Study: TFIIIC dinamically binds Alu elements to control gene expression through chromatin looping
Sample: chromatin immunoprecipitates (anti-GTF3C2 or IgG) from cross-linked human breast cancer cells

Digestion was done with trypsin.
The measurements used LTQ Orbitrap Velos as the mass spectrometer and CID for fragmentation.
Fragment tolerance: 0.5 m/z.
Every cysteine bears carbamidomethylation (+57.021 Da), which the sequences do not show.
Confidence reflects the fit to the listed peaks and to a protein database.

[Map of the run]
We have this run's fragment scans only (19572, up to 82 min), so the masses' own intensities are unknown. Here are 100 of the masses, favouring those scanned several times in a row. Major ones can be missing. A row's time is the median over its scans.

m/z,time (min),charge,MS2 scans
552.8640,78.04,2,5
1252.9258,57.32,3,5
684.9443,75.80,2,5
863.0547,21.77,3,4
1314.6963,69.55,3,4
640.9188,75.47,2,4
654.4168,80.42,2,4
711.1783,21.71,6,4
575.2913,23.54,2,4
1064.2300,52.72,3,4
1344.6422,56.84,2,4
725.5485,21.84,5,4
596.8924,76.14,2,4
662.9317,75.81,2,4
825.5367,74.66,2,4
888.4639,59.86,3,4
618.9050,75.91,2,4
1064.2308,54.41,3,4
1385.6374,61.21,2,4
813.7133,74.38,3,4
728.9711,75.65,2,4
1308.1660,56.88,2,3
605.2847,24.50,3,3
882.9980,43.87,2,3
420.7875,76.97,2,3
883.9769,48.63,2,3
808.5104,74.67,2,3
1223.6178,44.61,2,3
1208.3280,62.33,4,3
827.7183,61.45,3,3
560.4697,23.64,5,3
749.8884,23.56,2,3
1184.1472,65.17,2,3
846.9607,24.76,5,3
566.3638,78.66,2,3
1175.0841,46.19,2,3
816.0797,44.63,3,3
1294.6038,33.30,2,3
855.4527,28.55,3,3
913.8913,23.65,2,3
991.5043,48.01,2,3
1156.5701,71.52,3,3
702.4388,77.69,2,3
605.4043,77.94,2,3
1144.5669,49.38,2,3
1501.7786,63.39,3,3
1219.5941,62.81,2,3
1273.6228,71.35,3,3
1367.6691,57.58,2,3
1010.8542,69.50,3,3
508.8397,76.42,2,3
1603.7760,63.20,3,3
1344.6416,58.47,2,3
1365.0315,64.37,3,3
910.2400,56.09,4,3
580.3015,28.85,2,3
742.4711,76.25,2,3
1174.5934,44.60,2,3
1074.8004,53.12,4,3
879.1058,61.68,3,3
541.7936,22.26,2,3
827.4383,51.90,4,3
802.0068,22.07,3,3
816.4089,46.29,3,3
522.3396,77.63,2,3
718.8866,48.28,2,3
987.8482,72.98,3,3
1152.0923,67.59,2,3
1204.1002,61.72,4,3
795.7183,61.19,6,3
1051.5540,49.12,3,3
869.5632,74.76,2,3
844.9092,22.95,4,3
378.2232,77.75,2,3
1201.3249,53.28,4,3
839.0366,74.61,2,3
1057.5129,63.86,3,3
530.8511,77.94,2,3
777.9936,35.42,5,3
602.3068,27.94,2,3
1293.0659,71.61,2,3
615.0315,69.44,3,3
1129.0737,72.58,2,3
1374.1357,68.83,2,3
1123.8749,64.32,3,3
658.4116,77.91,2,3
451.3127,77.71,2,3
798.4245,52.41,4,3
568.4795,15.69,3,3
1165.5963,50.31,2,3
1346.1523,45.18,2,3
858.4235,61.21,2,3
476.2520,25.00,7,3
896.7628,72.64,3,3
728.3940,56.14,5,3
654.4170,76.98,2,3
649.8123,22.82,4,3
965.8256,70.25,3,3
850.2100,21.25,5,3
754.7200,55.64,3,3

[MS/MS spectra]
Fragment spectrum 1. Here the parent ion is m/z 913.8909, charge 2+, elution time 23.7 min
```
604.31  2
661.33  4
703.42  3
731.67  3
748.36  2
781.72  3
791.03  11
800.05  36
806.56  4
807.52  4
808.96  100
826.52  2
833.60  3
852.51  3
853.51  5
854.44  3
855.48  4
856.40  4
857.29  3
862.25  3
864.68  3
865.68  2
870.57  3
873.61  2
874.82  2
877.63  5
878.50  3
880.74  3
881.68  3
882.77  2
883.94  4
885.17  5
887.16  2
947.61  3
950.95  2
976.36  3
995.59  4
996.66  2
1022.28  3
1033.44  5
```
Ranking:
#1 [-17.0265]-QVPGGGGGGGSGGGGGSGGGGSGGGR [fairly confident, 90%]
From: Signal recognition particle subunit SRP68 (SRP68, Q9UHB9)
Peaks accounted for: y8 = 604.31, y9 = 661.33, y10 = 748.36, y24-18(2+) = 800.05, y24(2+) = 808.96, y12 = 862.25, y14 = 976.36, b15 = 1022.28, y15 = 1033.44

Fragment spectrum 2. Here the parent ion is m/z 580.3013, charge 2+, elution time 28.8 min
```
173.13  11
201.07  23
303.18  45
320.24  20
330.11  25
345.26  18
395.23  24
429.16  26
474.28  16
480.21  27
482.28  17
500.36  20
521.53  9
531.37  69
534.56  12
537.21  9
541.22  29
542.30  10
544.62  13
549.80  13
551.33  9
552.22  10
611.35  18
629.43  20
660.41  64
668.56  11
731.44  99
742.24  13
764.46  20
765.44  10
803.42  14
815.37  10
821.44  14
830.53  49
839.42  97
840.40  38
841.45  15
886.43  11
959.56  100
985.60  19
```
Ranking:
#1 TVEVAEGEAVR [confident, 99%]
From: Protein LYRIC (MTDH, Q86UE4)
Peaks accounted for: a2 = 173.13, b2 = 201.07, b3 = 330.11, y3 = 345.26, b4 = 429.16, y4 = 474.28, b5-18 = 482.28, b5 = 500.36, y5 = 531.37, b6-18 = 611.35, b6 = 629.43, y6 = 660.41, y7 = 731.44, b8 = 815.37, y8 = 830.53, b9 = 886.43, y9 = 959.56, b10 = 985.60

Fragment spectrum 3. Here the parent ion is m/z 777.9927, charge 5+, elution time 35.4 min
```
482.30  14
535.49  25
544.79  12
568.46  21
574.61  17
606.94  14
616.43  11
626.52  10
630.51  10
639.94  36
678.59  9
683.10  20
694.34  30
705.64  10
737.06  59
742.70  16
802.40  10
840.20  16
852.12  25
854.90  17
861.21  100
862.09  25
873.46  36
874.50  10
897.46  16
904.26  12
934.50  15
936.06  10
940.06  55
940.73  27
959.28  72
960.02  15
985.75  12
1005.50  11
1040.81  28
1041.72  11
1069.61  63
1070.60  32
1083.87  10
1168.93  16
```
Ranking:
#1 RPLEQQQPHHIPTSAPVYQQPQQQPVAQSYGGYK [fairly confident, 90%]
From: LIM and SH3 domain protein 1 (LASP1, Q14847)
Peaks accounted for: y10(2+) = 535.49, b10(2+) = 626.52, b17(3+) = 639.94, b11(2+) = 683.10, b18(3+) = 694.34, b19(3+) = 737.06, y7 = 802.40, y15(2+) = 840.20, b15(2+) = 861.21, y8 = 873.46, y8 13C = 874.50, b23(3+) = 897.46, b24(3+) = 940.06, b17(2+) = 959.28, y17(2+) = 985.75, b26(3+) = 1005.50, b18(2+) = 1040.81, y10 = 1069.61, y10 13C = 1070.60, y19(2+) = 1083.87, b20(2+) = 1168.93

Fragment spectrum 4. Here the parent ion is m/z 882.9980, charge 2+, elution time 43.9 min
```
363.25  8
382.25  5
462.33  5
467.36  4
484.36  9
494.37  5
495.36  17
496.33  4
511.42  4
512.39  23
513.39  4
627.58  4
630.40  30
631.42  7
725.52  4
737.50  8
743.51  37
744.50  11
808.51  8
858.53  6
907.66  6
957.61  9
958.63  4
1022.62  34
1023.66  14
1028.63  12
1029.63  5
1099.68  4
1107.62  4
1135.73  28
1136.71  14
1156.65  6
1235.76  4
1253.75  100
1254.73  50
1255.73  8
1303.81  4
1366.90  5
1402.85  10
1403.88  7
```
Ranking:
#1 KGVNLPGAAVDLPAVSEK [confident, 99%]
From: Pyruvate kinase PKM (PKM, P14618)
Peaks accounted for: y3 = 363.25, b4-17 = 382.25, y4 = 462.33, a5 = 484.36, b5-18 = 494.37, b5-17 = 495.36, b5-17 13C = 496.33, b5 = 512.39, b5 13C = 513.39, y13(2+) = 627.58, y6 = 630.40, y6 13C = 631.42, y7-18 = 725.52, b8 = 737.50, y7 = 743.51, y7 13C = 744.50, b9 = 808.51, y8 = 858.53, b10 = 907.66, y9 = 957.61, y9 13C = 958.63, b11 = 1022.62, b11 13C = 1023.66, y10 = 1028.63, y10 13C = 1029.63, y11 = 1099.68, a12 = 1107.62, b12 = 1135.73, b12 13C = 1136.71, y12 = 1156.65, y13-18 = 1235.76, y13 = 1253.75, y13 13C = 1254.73, b14 = 1303.81, y14 = 1366.90, b15 = 1402.85, b15 13C = 1403.88

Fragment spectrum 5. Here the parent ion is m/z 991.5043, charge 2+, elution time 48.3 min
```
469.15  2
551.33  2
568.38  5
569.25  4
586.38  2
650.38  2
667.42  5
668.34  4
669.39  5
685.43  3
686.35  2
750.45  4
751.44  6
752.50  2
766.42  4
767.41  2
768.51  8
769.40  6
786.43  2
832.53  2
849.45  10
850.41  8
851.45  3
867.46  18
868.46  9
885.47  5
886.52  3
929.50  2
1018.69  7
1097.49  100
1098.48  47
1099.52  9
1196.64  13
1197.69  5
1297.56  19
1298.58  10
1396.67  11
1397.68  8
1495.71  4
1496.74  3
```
Ranking:
#1 TVTNAVVTVPAYFNDSQR [fairly confident, 90%]
From: Heat shock cognate 71 kDa protein (HSPA8, P11142)
Peaks accounted for: b5-18 = 469.15, b6-18 = 568.38, b6 = 586.38, b7-18 = 667.42, b7 = 685.43, y6 = 766.42, y6 13C = 767.41, b8-18 = 768.51, b8 = 786.43, b9-18 = 867.46, b9 = 885.47, b9 13C = 886.52, y7 = 929.50, y9 = 1097.49, y9 13C = 1098.48, y10 = 1196.64, y10 13C = 1197.69, y11 = 1297.56, y11 13C = 1298.58, y12 = 1396.67, y12 13C = 1397.68, y13 = 1495.71, y13 13C = 1496.74

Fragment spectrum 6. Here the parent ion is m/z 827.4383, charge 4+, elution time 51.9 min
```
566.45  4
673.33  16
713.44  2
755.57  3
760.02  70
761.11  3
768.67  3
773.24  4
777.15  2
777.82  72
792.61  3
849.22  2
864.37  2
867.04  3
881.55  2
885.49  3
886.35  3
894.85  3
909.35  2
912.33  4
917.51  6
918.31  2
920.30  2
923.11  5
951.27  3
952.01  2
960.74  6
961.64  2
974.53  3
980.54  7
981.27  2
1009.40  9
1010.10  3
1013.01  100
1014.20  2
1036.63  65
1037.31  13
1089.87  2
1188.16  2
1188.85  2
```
Ranking:
#1 TVAPSTCSKPTCPPPELLGGPSVFIFPPKPK [fairly confident, 90%]
Peaks accounted for: y5 = 566.45, y19(3+) = 673.33, y6 = 713.44, y21(3+) = 760.02, y19(2+) = 1009.40, y28(3+) = 1013.01, y29(3+) = 1036.63

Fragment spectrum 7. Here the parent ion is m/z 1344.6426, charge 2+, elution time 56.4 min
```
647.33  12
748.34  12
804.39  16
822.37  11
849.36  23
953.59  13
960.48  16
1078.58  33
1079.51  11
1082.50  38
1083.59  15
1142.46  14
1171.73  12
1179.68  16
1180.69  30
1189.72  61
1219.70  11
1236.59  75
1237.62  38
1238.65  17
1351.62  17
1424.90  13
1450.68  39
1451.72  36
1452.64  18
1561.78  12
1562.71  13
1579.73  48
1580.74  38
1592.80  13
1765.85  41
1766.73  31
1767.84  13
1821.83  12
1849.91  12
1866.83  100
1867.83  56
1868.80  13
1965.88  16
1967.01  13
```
Ranking:
#1 YFPDVTVTWEVDGTTQTTGIENSK [confident, 99%]
Peaks accounted for: y6 = 647.33, y7 = 748.34, b7-18 = 804.39, b7 = 822.37, y8 = 849.36, y9-17 = 960.48, y10 = 1078.58, y10 13C = 1079.51, y11 = 1179.68, y22-18(2+) = 1180.69, y22(2+) = 1189.72, y12 = 1236.59, y12 13C = 1237.62, y13 = 1351.62, y14 = 1450.68, y14 13C = 1451.72, y15-18 = 1561.78, y15-17 = 1562.71, y15 = 1579.73, y15 13C = 1580.74, b14-18 = 1592.80, y16 = 1765.85, y16 13C = 1766.73, b16-18 = 1821.83, y17-17 = 1849.91, y17 = 1866.83, y17 13C = 1867.83, y18 = 1965.88, y18 13C = 1967.01

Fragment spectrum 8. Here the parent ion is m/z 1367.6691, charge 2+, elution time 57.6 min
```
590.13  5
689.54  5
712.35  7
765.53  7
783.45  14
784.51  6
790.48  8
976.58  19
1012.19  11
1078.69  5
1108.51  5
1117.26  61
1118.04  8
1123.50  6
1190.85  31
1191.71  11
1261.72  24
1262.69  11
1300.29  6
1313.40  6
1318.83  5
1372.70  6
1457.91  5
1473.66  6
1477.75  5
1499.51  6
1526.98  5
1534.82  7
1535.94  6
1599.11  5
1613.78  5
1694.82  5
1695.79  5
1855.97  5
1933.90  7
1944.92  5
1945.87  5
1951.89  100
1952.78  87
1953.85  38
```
Ranking:
#1 APSVFPLAPCCGDTPSSTVTLGCLVK [fairly confident, 90%]
Peaks accounted for: y6 = 689.54, b7 = 712.35, b8-18 = 765.53, b8 = 783.45, b8 13C = 784.51, y7 = 790.48, y18(2+) = 976.58, y19(2+) = 1012.19, y21(2+) = 1117.26, y22(2+) = 1190.85, y12 = 1261.72, y12 13C = 1262.69, b13 = 1372.70, b14 = 1473.66, y14 = 1477.75, y15 = 1534.82, y15 13C = 1535.94, y16 = 1694.82, y16 13C = 1695.79, y18-18 = 1933.90, b19 = 1944.92, b19 13C = 1945.87, y18 = 1951.89, y18 13C = 1952.78

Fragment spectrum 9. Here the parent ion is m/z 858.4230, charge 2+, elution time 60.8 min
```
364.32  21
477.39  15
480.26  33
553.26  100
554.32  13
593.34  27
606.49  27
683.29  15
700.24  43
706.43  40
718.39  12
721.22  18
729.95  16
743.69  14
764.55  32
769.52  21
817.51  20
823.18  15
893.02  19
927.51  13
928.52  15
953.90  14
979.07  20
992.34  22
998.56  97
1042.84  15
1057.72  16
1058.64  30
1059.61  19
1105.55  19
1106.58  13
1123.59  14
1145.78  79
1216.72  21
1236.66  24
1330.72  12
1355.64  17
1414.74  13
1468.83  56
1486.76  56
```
Ranking:
#1 EQQNAFYEILHLPN [confident, 99%]
From: Immunoglobulin G-binding protein A (spa, P38507, Staphylococcus aureus), a common contaminant
Peaks accounted for: y4 = 480.26, b5-18 = 553.26, y5 = 593.34, b6-18 = 700.24, y6 = 706.43, b6 = 718.39, y12(2+) = 729.95, y7-18 = 817.51, b8-18 = 992.34, y8 = 998.56, b9-18 = 1105.55, b9-18 13C = 1106.58, b9 = 1123.59, y9 = 1145.78, y10 = 1216.72, b10 = 1236.66, y11 = 1330.72, b11-18 = 1355.64, b12-18 = 1468.83, b12 = 1486.76

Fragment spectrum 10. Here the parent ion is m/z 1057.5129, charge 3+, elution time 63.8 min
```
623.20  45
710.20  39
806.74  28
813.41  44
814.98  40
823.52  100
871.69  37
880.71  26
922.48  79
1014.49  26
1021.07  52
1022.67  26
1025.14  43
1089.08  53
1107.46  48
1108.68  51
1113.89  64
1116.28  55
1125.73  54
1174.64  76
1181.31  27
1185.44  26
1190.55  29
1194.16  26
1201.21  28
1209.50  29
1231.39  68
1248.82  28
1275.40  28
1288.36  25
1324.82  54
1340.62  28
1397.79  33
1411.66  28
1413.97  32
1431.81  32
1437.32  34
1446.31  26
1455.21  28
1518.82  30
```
Ranking:
#1 QLYEEEIRELQSQISDTSVVLSMDN[+0.9840]SR [fairly confident, 95%]
From: Keratin, type II cytoskeletal 8 (KRT8, P05787) (or a close relative)
Peaks accounted for: y5 = 623.20, y6 = 710.20, y7 = 823.52, b14(2+) = 880.71, y8 = 922.48, y10 = 1108.68, b19-18(2+) = 1116.28, b20(2+) = 1174.64, y21-18(2+) = 1181.31, b9 = 1190.55, y11 = 1209.50, b21(2+) = 1231.39, y12 = 1324.82, b23(2+) = 1340.62, b24(2+) = 1397.79, y13 = 1411.66, b11 = 1431.81, b25-18(2+) = 1446.31, b25(2+) = 1455.21, b12 = 1518.82

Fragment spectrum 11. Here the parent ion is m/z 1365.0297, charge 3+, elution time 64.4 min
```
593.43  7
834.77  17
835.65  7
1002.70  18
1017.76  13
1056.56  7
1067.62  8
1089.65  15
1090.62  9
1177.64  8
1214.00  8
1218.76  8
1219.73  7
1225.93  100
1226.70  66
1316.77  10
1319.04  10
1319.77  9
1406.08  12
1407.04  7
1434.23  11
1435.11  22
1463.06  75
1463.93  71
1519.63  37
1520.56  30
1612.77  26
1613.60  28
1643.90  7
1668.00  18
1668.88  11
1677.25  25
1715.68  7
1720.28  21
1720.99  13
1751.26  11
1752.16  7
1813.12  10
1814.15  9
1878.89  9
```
Ranking:
#1 LPEEWSQWLGGSSWPGYVRPLPPAAIESPAVAAPAYSR [fairly confident, 90%]
From: Heat shock protein beta-1 (HSPB1, P04792)
Peaks accounted for: y5 = 593.43, y17(2+) = 834.77, y10 = 1002.70, y20(2+) = 1017.76, b8 = 1056.56, y11 = 1089.65, y11 13C = 1090.62, y23(2+) = 1177.64, b21(2+) = 1214.00, y12 = 1218.76, y12 13C = 1219.73, y24(2+) = 1225.93, y25(2+) = 1319.04, y27(2+) = 1406.08, y28(2+) = 1434.23, y29(2+) = 1463.06, y30(2+) = 1519.63, y31(2+) = 1612.77, b14 = 1643.90, y17 = 1668.00, y17 13C = 1668.88, b32(2+) = 1715.68, y33(2+) = 1720.28, b33(2+) = 1751.26, y34(2+) = 1813.12

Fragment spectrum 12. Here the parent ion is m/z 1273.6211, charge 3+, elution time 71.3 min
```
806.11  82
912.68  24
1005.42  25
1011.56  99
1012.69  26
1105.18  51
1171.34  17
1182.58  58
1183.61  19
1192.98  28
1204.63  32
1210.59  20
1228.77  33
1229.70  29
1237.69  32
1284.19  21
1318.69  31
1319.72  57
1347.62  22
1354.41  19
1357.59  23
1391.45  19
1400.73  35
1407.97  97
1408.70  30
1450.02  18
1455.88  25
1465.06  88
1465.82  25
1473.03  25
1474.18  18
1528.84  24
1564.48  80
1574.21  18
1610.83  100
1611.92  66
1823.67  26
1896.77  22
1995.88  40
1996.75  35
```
Ranking:
#1 SMMQTLAQNPDFAAQMMVNVPLFAGNPQLQEQLR [fairly confident, 90%]
From: Ubiquilin-4 (UBQLN4, Q9NRR5)
Peaks accounted for: y14(2+) = 806.11, y16(2+) = 912.68, b9 = 1005.42, y8 = 1011.56, y8 13C = 1012.69, b20(2+) = 1105.18, y10 = 1182.58, y10 13C = 1183.61, y21(2+) = 1192.98, b25(2+) or b12-17 = 1347.62, y12 = 1400.73, y25(2+) = 1407.97, y26-18(2+) = 1455.88, y26(2+) = 1465.06, y27(2+) = 1528.84, y28(2+) = 1564.48, b29(2+) = 1574.21, y14 = 1610.83, y14 13C = 1611.92, b17 = 1896.77, b18 = 1995.88, b18 13C = 1996.75

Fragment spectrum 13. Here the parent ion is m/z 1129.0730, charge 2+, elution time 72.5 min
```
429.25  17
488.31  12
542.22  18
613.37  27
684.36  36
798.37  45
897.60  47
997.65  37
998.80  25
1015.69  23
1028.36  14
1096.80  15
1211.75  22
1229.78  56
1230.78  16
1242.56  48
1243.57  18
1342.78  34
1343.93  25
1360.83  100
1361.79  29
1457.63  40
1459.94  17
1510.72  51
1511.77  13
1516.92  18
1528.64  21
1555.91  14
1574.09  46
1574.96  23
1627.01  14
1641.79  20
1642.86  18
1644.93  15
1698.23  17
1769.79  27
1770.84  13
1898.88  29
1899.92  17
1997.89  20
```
Ranking:
#1 [+42.0106]-AEEGIAAGGVMDVNTALQEVLK [confident, 99%]
From: Small ribosomal subunit protein eS12 (RPS12, P25398)
Peaks accounted for: b4 = 429.25, y4 = 488.31, b5 = 542.22, b6 = 613.37, b7 = 684.36, b9 = 798.37, b10 = 897.60, y9-18 = 997.65, y9-18 13C = 998.80, y9 = 1015.69, b11 = 1028.36, y10-18 = 1096.80, y11-18 = 1211.75, y11 = 1229.78, y11 13C = 1230.78, b13 = 1242.56, b13 13C = 1243.57, y12 = 1360.83, y12 13C = 1361.79, b15 = 1457.63, y13 = 1459.94, b16-18 = 1510.72, y14 = 1516.92, b16 = 1528.64, y15-18 = 1555.91, y15 = 1574.09, y15 13C = 1574.96, y16-18 = 1627.01, b17 = 1641.79, b17 13C = 1642.86, y16 = 1644.93, b18 = 1769.79, b18 13C = 1770.84, b19 = 1898.88, b19 13C = 1899.92, b20 = 1997.89

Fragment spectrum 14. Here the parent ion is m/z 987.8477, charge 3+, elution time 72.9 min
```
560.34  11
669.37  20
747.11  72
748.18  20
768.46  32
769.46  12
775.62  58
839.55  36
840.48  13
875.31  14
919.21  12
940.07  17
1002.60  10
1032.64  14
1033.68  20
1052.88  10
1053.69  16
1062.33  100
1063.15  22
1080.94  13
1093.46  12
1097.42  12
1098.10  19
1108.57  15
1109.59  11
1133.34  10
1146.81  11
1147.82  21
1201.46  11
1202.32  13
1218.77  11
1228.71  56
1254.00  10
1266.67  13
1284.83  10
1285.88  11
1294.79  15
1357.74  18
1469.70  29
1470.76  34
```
Ranking:
#1 [+42.0106]-AATAVAAAVAGTESAQGPPGPAASLELWLNK [fairly confident, 90%]
From: ADP-ribosylation factor-binding protein GGA2 (GGA2, Q9UJY4)
Peaks accounted for: y4 = 560.34, b8 = 669.37, y14(2+) = 747.11, b9 = 768.46, b9 13C = 769.46, y15(2+) = 775.62, b10 or y16(2+) = 839.55, y17(2+) = 875.31, y8 = 1002.60, y20(2+) = 1033.68, y21(2+) = 1062.33, b25(2+) = 1080.94, y22(2+) = 1097.42, b13-18 = 1108.57, b13-18 13C = 1109.59, y26(2+) = 1254.00, b15-18 = 1266.67, b15 = 1284.83, b28-18(2+) = 1285.88, b17 = 1469.70

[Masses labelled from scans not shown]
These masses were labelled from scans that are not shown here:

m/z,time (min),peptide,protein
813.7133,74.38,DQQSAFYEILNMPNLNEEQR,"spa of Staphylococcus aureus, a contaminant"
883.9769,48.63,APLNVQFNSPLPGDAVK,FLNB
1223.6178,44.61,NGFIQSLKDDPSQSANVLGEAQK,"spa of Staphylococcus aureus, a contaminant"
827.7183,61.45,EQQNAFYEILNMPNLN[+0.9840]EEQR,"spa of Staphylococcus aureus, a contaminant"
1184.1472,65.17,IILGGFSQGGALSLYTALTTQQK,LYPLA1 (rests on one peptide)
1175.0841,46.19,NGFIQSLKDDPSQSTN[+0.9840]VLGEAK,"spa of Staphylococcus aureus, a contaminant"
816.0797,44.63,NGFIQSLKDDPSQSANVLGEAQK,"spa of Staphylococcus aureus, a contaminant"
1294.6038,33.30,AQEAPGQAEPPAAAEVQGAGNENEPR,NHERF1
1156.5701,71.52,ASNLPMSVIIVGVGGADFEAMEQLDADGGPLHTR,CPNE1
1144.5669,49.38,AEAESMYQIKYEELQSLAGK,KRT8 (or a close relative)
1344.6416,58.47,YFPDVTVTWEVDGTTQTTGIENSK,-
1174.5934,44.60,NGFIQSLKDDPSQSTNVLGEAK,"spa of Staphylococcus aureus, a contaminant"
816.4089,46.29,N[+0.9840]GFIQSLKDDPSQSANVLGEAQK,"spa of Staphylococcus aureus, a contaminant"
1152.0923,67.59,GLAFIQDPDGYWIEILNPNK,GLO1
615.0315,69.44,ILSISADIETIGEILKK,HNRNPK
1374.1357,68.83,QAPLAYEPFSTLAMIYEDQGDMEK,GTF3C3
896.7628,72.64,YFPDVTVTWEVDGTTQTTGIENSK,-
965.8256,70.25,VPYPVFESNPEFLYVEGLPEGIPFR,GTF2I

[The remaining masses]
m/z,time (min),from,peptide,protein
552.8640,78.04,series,"probably an ethoxylated polymer, in a series with steps of C2H4O",-
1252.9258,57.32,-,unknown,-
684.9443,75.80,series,"probably an ethoxylated polymer, in a series with steps of C2H4O",-
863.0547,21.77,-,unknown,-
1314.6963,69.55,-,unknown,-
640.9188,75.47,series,"probably an ethoxylated polymer, in a series with steps of C2H4O",-
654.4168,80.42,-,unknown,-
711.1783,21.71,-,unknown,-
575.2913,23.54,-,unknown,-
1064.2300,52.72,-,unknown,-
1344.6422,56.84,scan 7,YFPDVTVTWEVDGTTQTTGIENSK,-
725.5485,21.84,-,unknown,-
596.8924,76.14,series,"probably an ethoxylated polymer, in a series with steps of C2H4O",-
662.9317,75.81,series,"probably an ethoxylated polymer, in a series with steps of C2H4O",-
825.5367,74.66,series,"probably an ethoxylated polymer, in a series with steps of C2H4O",-
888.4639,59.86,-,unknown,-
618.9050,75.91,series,"probably an ethoxylated polymer, in a series with steps of C2H4O",-
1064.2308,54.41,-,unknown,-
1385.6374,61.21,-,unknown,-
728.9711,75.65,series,"probably an ethoxylated polymer, in a series with steps of C2H4O",-
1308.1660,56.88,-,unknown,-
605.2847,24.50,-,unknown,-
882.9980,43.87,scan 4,KGVNLPGAAVDLPAVSEK,PKM
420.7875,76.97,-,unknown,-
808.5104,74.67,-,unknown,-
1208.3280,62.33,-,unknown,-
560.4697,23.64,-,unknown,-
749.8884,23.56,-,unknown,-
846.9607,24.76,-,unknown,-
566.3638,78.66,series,"probably an ethoxylated polymer, in a series with steps of C2H4O",-
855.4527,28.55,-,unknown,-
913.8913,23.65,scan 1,[-17.0265]-QVPGGGGGGGSGGGGGSGGGGSGGGR,SRP68
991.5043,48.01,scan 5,TVTNAVVTVPAYFNDSQR,HSPA8
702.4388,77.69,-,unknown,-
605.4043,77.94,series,"probably an ethoxylated polymer, in a series with steps of C2H4O",-
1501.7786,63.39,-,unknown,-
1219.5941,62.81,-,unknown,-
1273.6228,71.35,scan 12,SMMQTLAQNPDFAAQMMVNVPLFAGNPQLQEQLR,UBQLN4
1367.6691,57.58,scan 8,APSVFPLAPCCGDTPSSTVTLGCLVK,-
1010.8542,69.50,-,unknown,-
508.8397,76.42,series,"probably an ethoxylated polymer, in a series with steps of C2H4O",-
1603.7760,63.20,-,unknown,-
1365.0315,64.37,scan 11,LPEEWSQWLGGSSWPGYVRPLPPAAIESPAVAAPAYSR,HSPB1
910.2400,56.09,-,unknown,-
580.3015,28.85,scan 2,TVEVAEGEAVR,MTDH
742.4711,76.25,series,"probably an ethoxylated polymer, in a series with steps of C2H4O",-
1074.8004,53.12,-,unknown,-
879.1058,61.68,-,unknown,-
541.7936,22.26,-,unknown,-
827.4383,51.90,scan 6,TVAPSTCSKPTCPPPELLGGPSVFIFPPKPK,-
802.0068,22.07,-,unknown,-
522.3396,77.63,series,"probably an ethoxylated polymer, in a series with steps of C2H4O",-
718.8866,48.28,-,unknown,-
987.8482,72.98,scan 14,[+42.0106]-AATAVAAAVAGTESAQGPPGPAASLELWLNK,GGA2
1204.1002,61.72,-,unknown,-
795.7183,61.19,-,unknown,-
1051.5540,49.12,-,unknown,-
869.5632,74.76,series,"probably an ethoxylated polymer, in a series with steps of C2H4O",-
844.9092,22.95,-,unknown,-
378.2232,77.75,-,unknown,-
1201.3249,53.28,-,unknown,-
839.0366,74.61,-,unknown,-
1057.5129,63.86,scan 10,QLYEEEIRELQSQISDTSVVLSMDN[+0.9840]SR,KRT8 (or a close relative)
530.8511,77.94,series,"probably an ethoxylated polymer, in a series with steps of C2H4O",-
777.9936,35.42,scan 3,RPLEQQQPHHIPTSAPVYQQPQQQPVAQSYGGYK,LASP1
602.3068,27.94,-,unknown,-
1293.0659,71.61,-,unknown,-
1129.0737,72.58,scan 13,[+42.0106]-AEEGIAAGGVMDVNTALQEVLK,RPS12
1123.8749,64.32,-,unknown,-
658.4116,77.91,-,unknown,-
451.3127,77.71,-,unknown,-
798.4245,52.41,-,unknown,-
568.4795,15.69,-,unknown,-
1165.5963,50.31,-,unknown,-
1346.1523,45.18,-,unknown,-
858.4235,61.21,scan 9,EQQNAFYEILHLPN,"spa of Staphylococcus aureus, a contaminant"
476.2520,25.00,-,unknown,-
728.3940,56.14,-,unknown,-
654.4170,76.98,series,"probably an ethoxylated polymer, in a series with steps of C2H4O",-
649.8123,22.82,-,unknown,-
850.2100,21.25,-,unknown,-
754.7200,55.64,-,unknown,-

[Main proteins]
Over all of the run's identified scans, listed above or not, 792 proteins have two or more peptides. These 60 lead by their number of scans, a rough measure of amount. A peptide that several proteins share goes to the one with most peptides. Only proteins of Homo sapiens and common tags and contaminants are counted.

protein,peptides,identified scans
"Immunoglobulin G-binding protein A (spa, P38507, Staphylococcus aureus), a common contaminant",87,256
"Neuroblast differentiation-associated protein AHNAK (AHNAK, Q09666)",98,124
"General transcription factor 3C polypeptide 1 (GTF3C1, Q12789)",73,99
"Plectin (PLEC, Q15149)",76,88
"Keratin, type II cytoskeletal 8 (KRT8, P05787)",44,87
"Fatty acid synthase (FASN, P49327)",65,86
"Myosin-9 (MYH9, P35579)",61,85
"Keratin, type I cytoskeletal 19 (KRT19, P08727)",38,80
"Keratin, type I cytoskeletal 9 (KRT9, P35527), a common contaminant",34,62
"Heat shock protein HSP 90-alpha (HSP90AA1, P07900)",39,60
"Filamin-B (FLNB, O75369)",42,59
"Clathrin heavy chain 1 (CLTC, Q00610)",42,59
"Keratin, type II cytoskeletal 1 (KRT1, P04264), a common contaminant",40,57
"General transcription factor 3C polypeptide 4 (GTF3C4, Q9UKN8)",37,56
"Protease 1 (P15636, Achromobacter lyticus), a common contaminant",22,56
"Heterogeneous nuclear ribonucleoproteins A2/B1 (HNRNPA2B1, P22626)",31,54
"DNA-dependent protein kinase catalytic subunit (PRKDC, P78527)",41,47
"Actin, cytoplasmic 2 (ACTG1, P63261)",21,46
"Keratin, type I cytoskeletal 18 (KRT18, P05783)",29,44
"Heat shock cognate 71 kDa protein (HSPA8, P11142)",26,44
"Tubulin beta-4B chain (TUBB4B, P68371)",24,44
"General transcription factor 3C polypeptide 3 (GTF3C3, Q9Y5Q9)",23,42
"Prelamin-A/C (LMNA, P02545)",33,40
"Elongation factor 2 (EEF2, P13639)",30,39
"Chromodomain-helicase-DNA-binding protein 4 (CHD4, Q14839)",33,38
"Heterogeneous nuclear ribonucleoprotein K (HNRNPK, P61978)",24,38
"Pyruvate kinase PKM (PKM, P14618)",22,37
"General transcription factor 3C polypeptide 2 (GTF3C2, Q8WUA4)",22,34
"Tubulin alpha-1B chain (TUBA1B, P68363) (or a close relative)",19,34
"General transcription factor 3C polypeptide 5 (GTF3C5, Q9Y5Q8)",24,33
"Annexin A2 (ANXA2, P07355)",25,32
"ATP synthase F(1) complex subunit beta, mitochondrial (ATP5F1B, P06576)",21,32
"Isoform 2 of Tropomyosin alpha-3 chain (TPM3, P06753-2)",20,32
"Cytoplasmic dynein 1 heavy chain 1 (DYNC1H1, Q14204)",27,31
"Heterogeneous nuclear ribonucleoprotein U (HNRNPU, Q00839)",23,31
"Heat shock protein beta-1 (HSPB1, P04792)",20,31
"ATP-dependent RNA helicase A (DHX9, Q08211)",26,30
"Bifunctional glutamate/proline--tRNA ligase (EPRS1, P07814)",25,30
"Heat shock protein HSP 90-beta (HSP90AB1, P08238)",21,30
"Epiplakin (EPPK1, P58107)",22,29
"Heterogeneous nuclear ribonucleoprotein A1 (HNRNPA1, P09651)",17,29
"Elongation factor 1-alpha 1 (EEF1A1, P68104) (or a close relative)",16,29
"Leucine-rich PPR motif-containing protein, mitochondrial (LRPPRC, P42704)",22,28
"X-ray repair cross-complementing protein 5 (XRCC5, P13010)",18,28
"Splicing factor, proline- and glutamine-rich (SFPQ, P23246)",18,28
"60 kDa heat shock protein, mitochondrial (HSPD1, P10809)",21,27
"Activity-dependent neuroprotector homeobox protein (ADNP, Q9H2P0)",19,27
"X-ray repair cross-complementing protein 6 (XRCC6, P12956)",21,26
"ATP synthase F(1) complex subunit alpha, mitochondrial (ATP5F1A, P25705)",21,26
"Transcription intermediary factor 1-beta (TRIM28, Q13263)",20,26
"Trypsin (P00761, Sus scrofa), a common contaminant",10,26
"Poly [ADP-ribose] polymerase 1 (PARP1, P09874)",21,25
"Alpha-enolase (ENO1, P06733)",18,25
"T-complex protein 1 subunit beta (CCT2, P78371)",19,24
"Protein transport protein Sec31A (SEC31A, O94979)",18,24
"Keratin, type I cytoskeletal 10 (KRT10, P13645), a common contaminant",18,24
"Fructose-bisphosphate aldolase A (ALDOA, P04075)",13,23
"Keratin, type II cytoskeletal 7 (KRT7, P08729)",19,22
"Polyadenylate-binding protein 1 (PABPC1, P11940)",17,22
"ATP-citrate synthase (ACLY, P53396)",17,22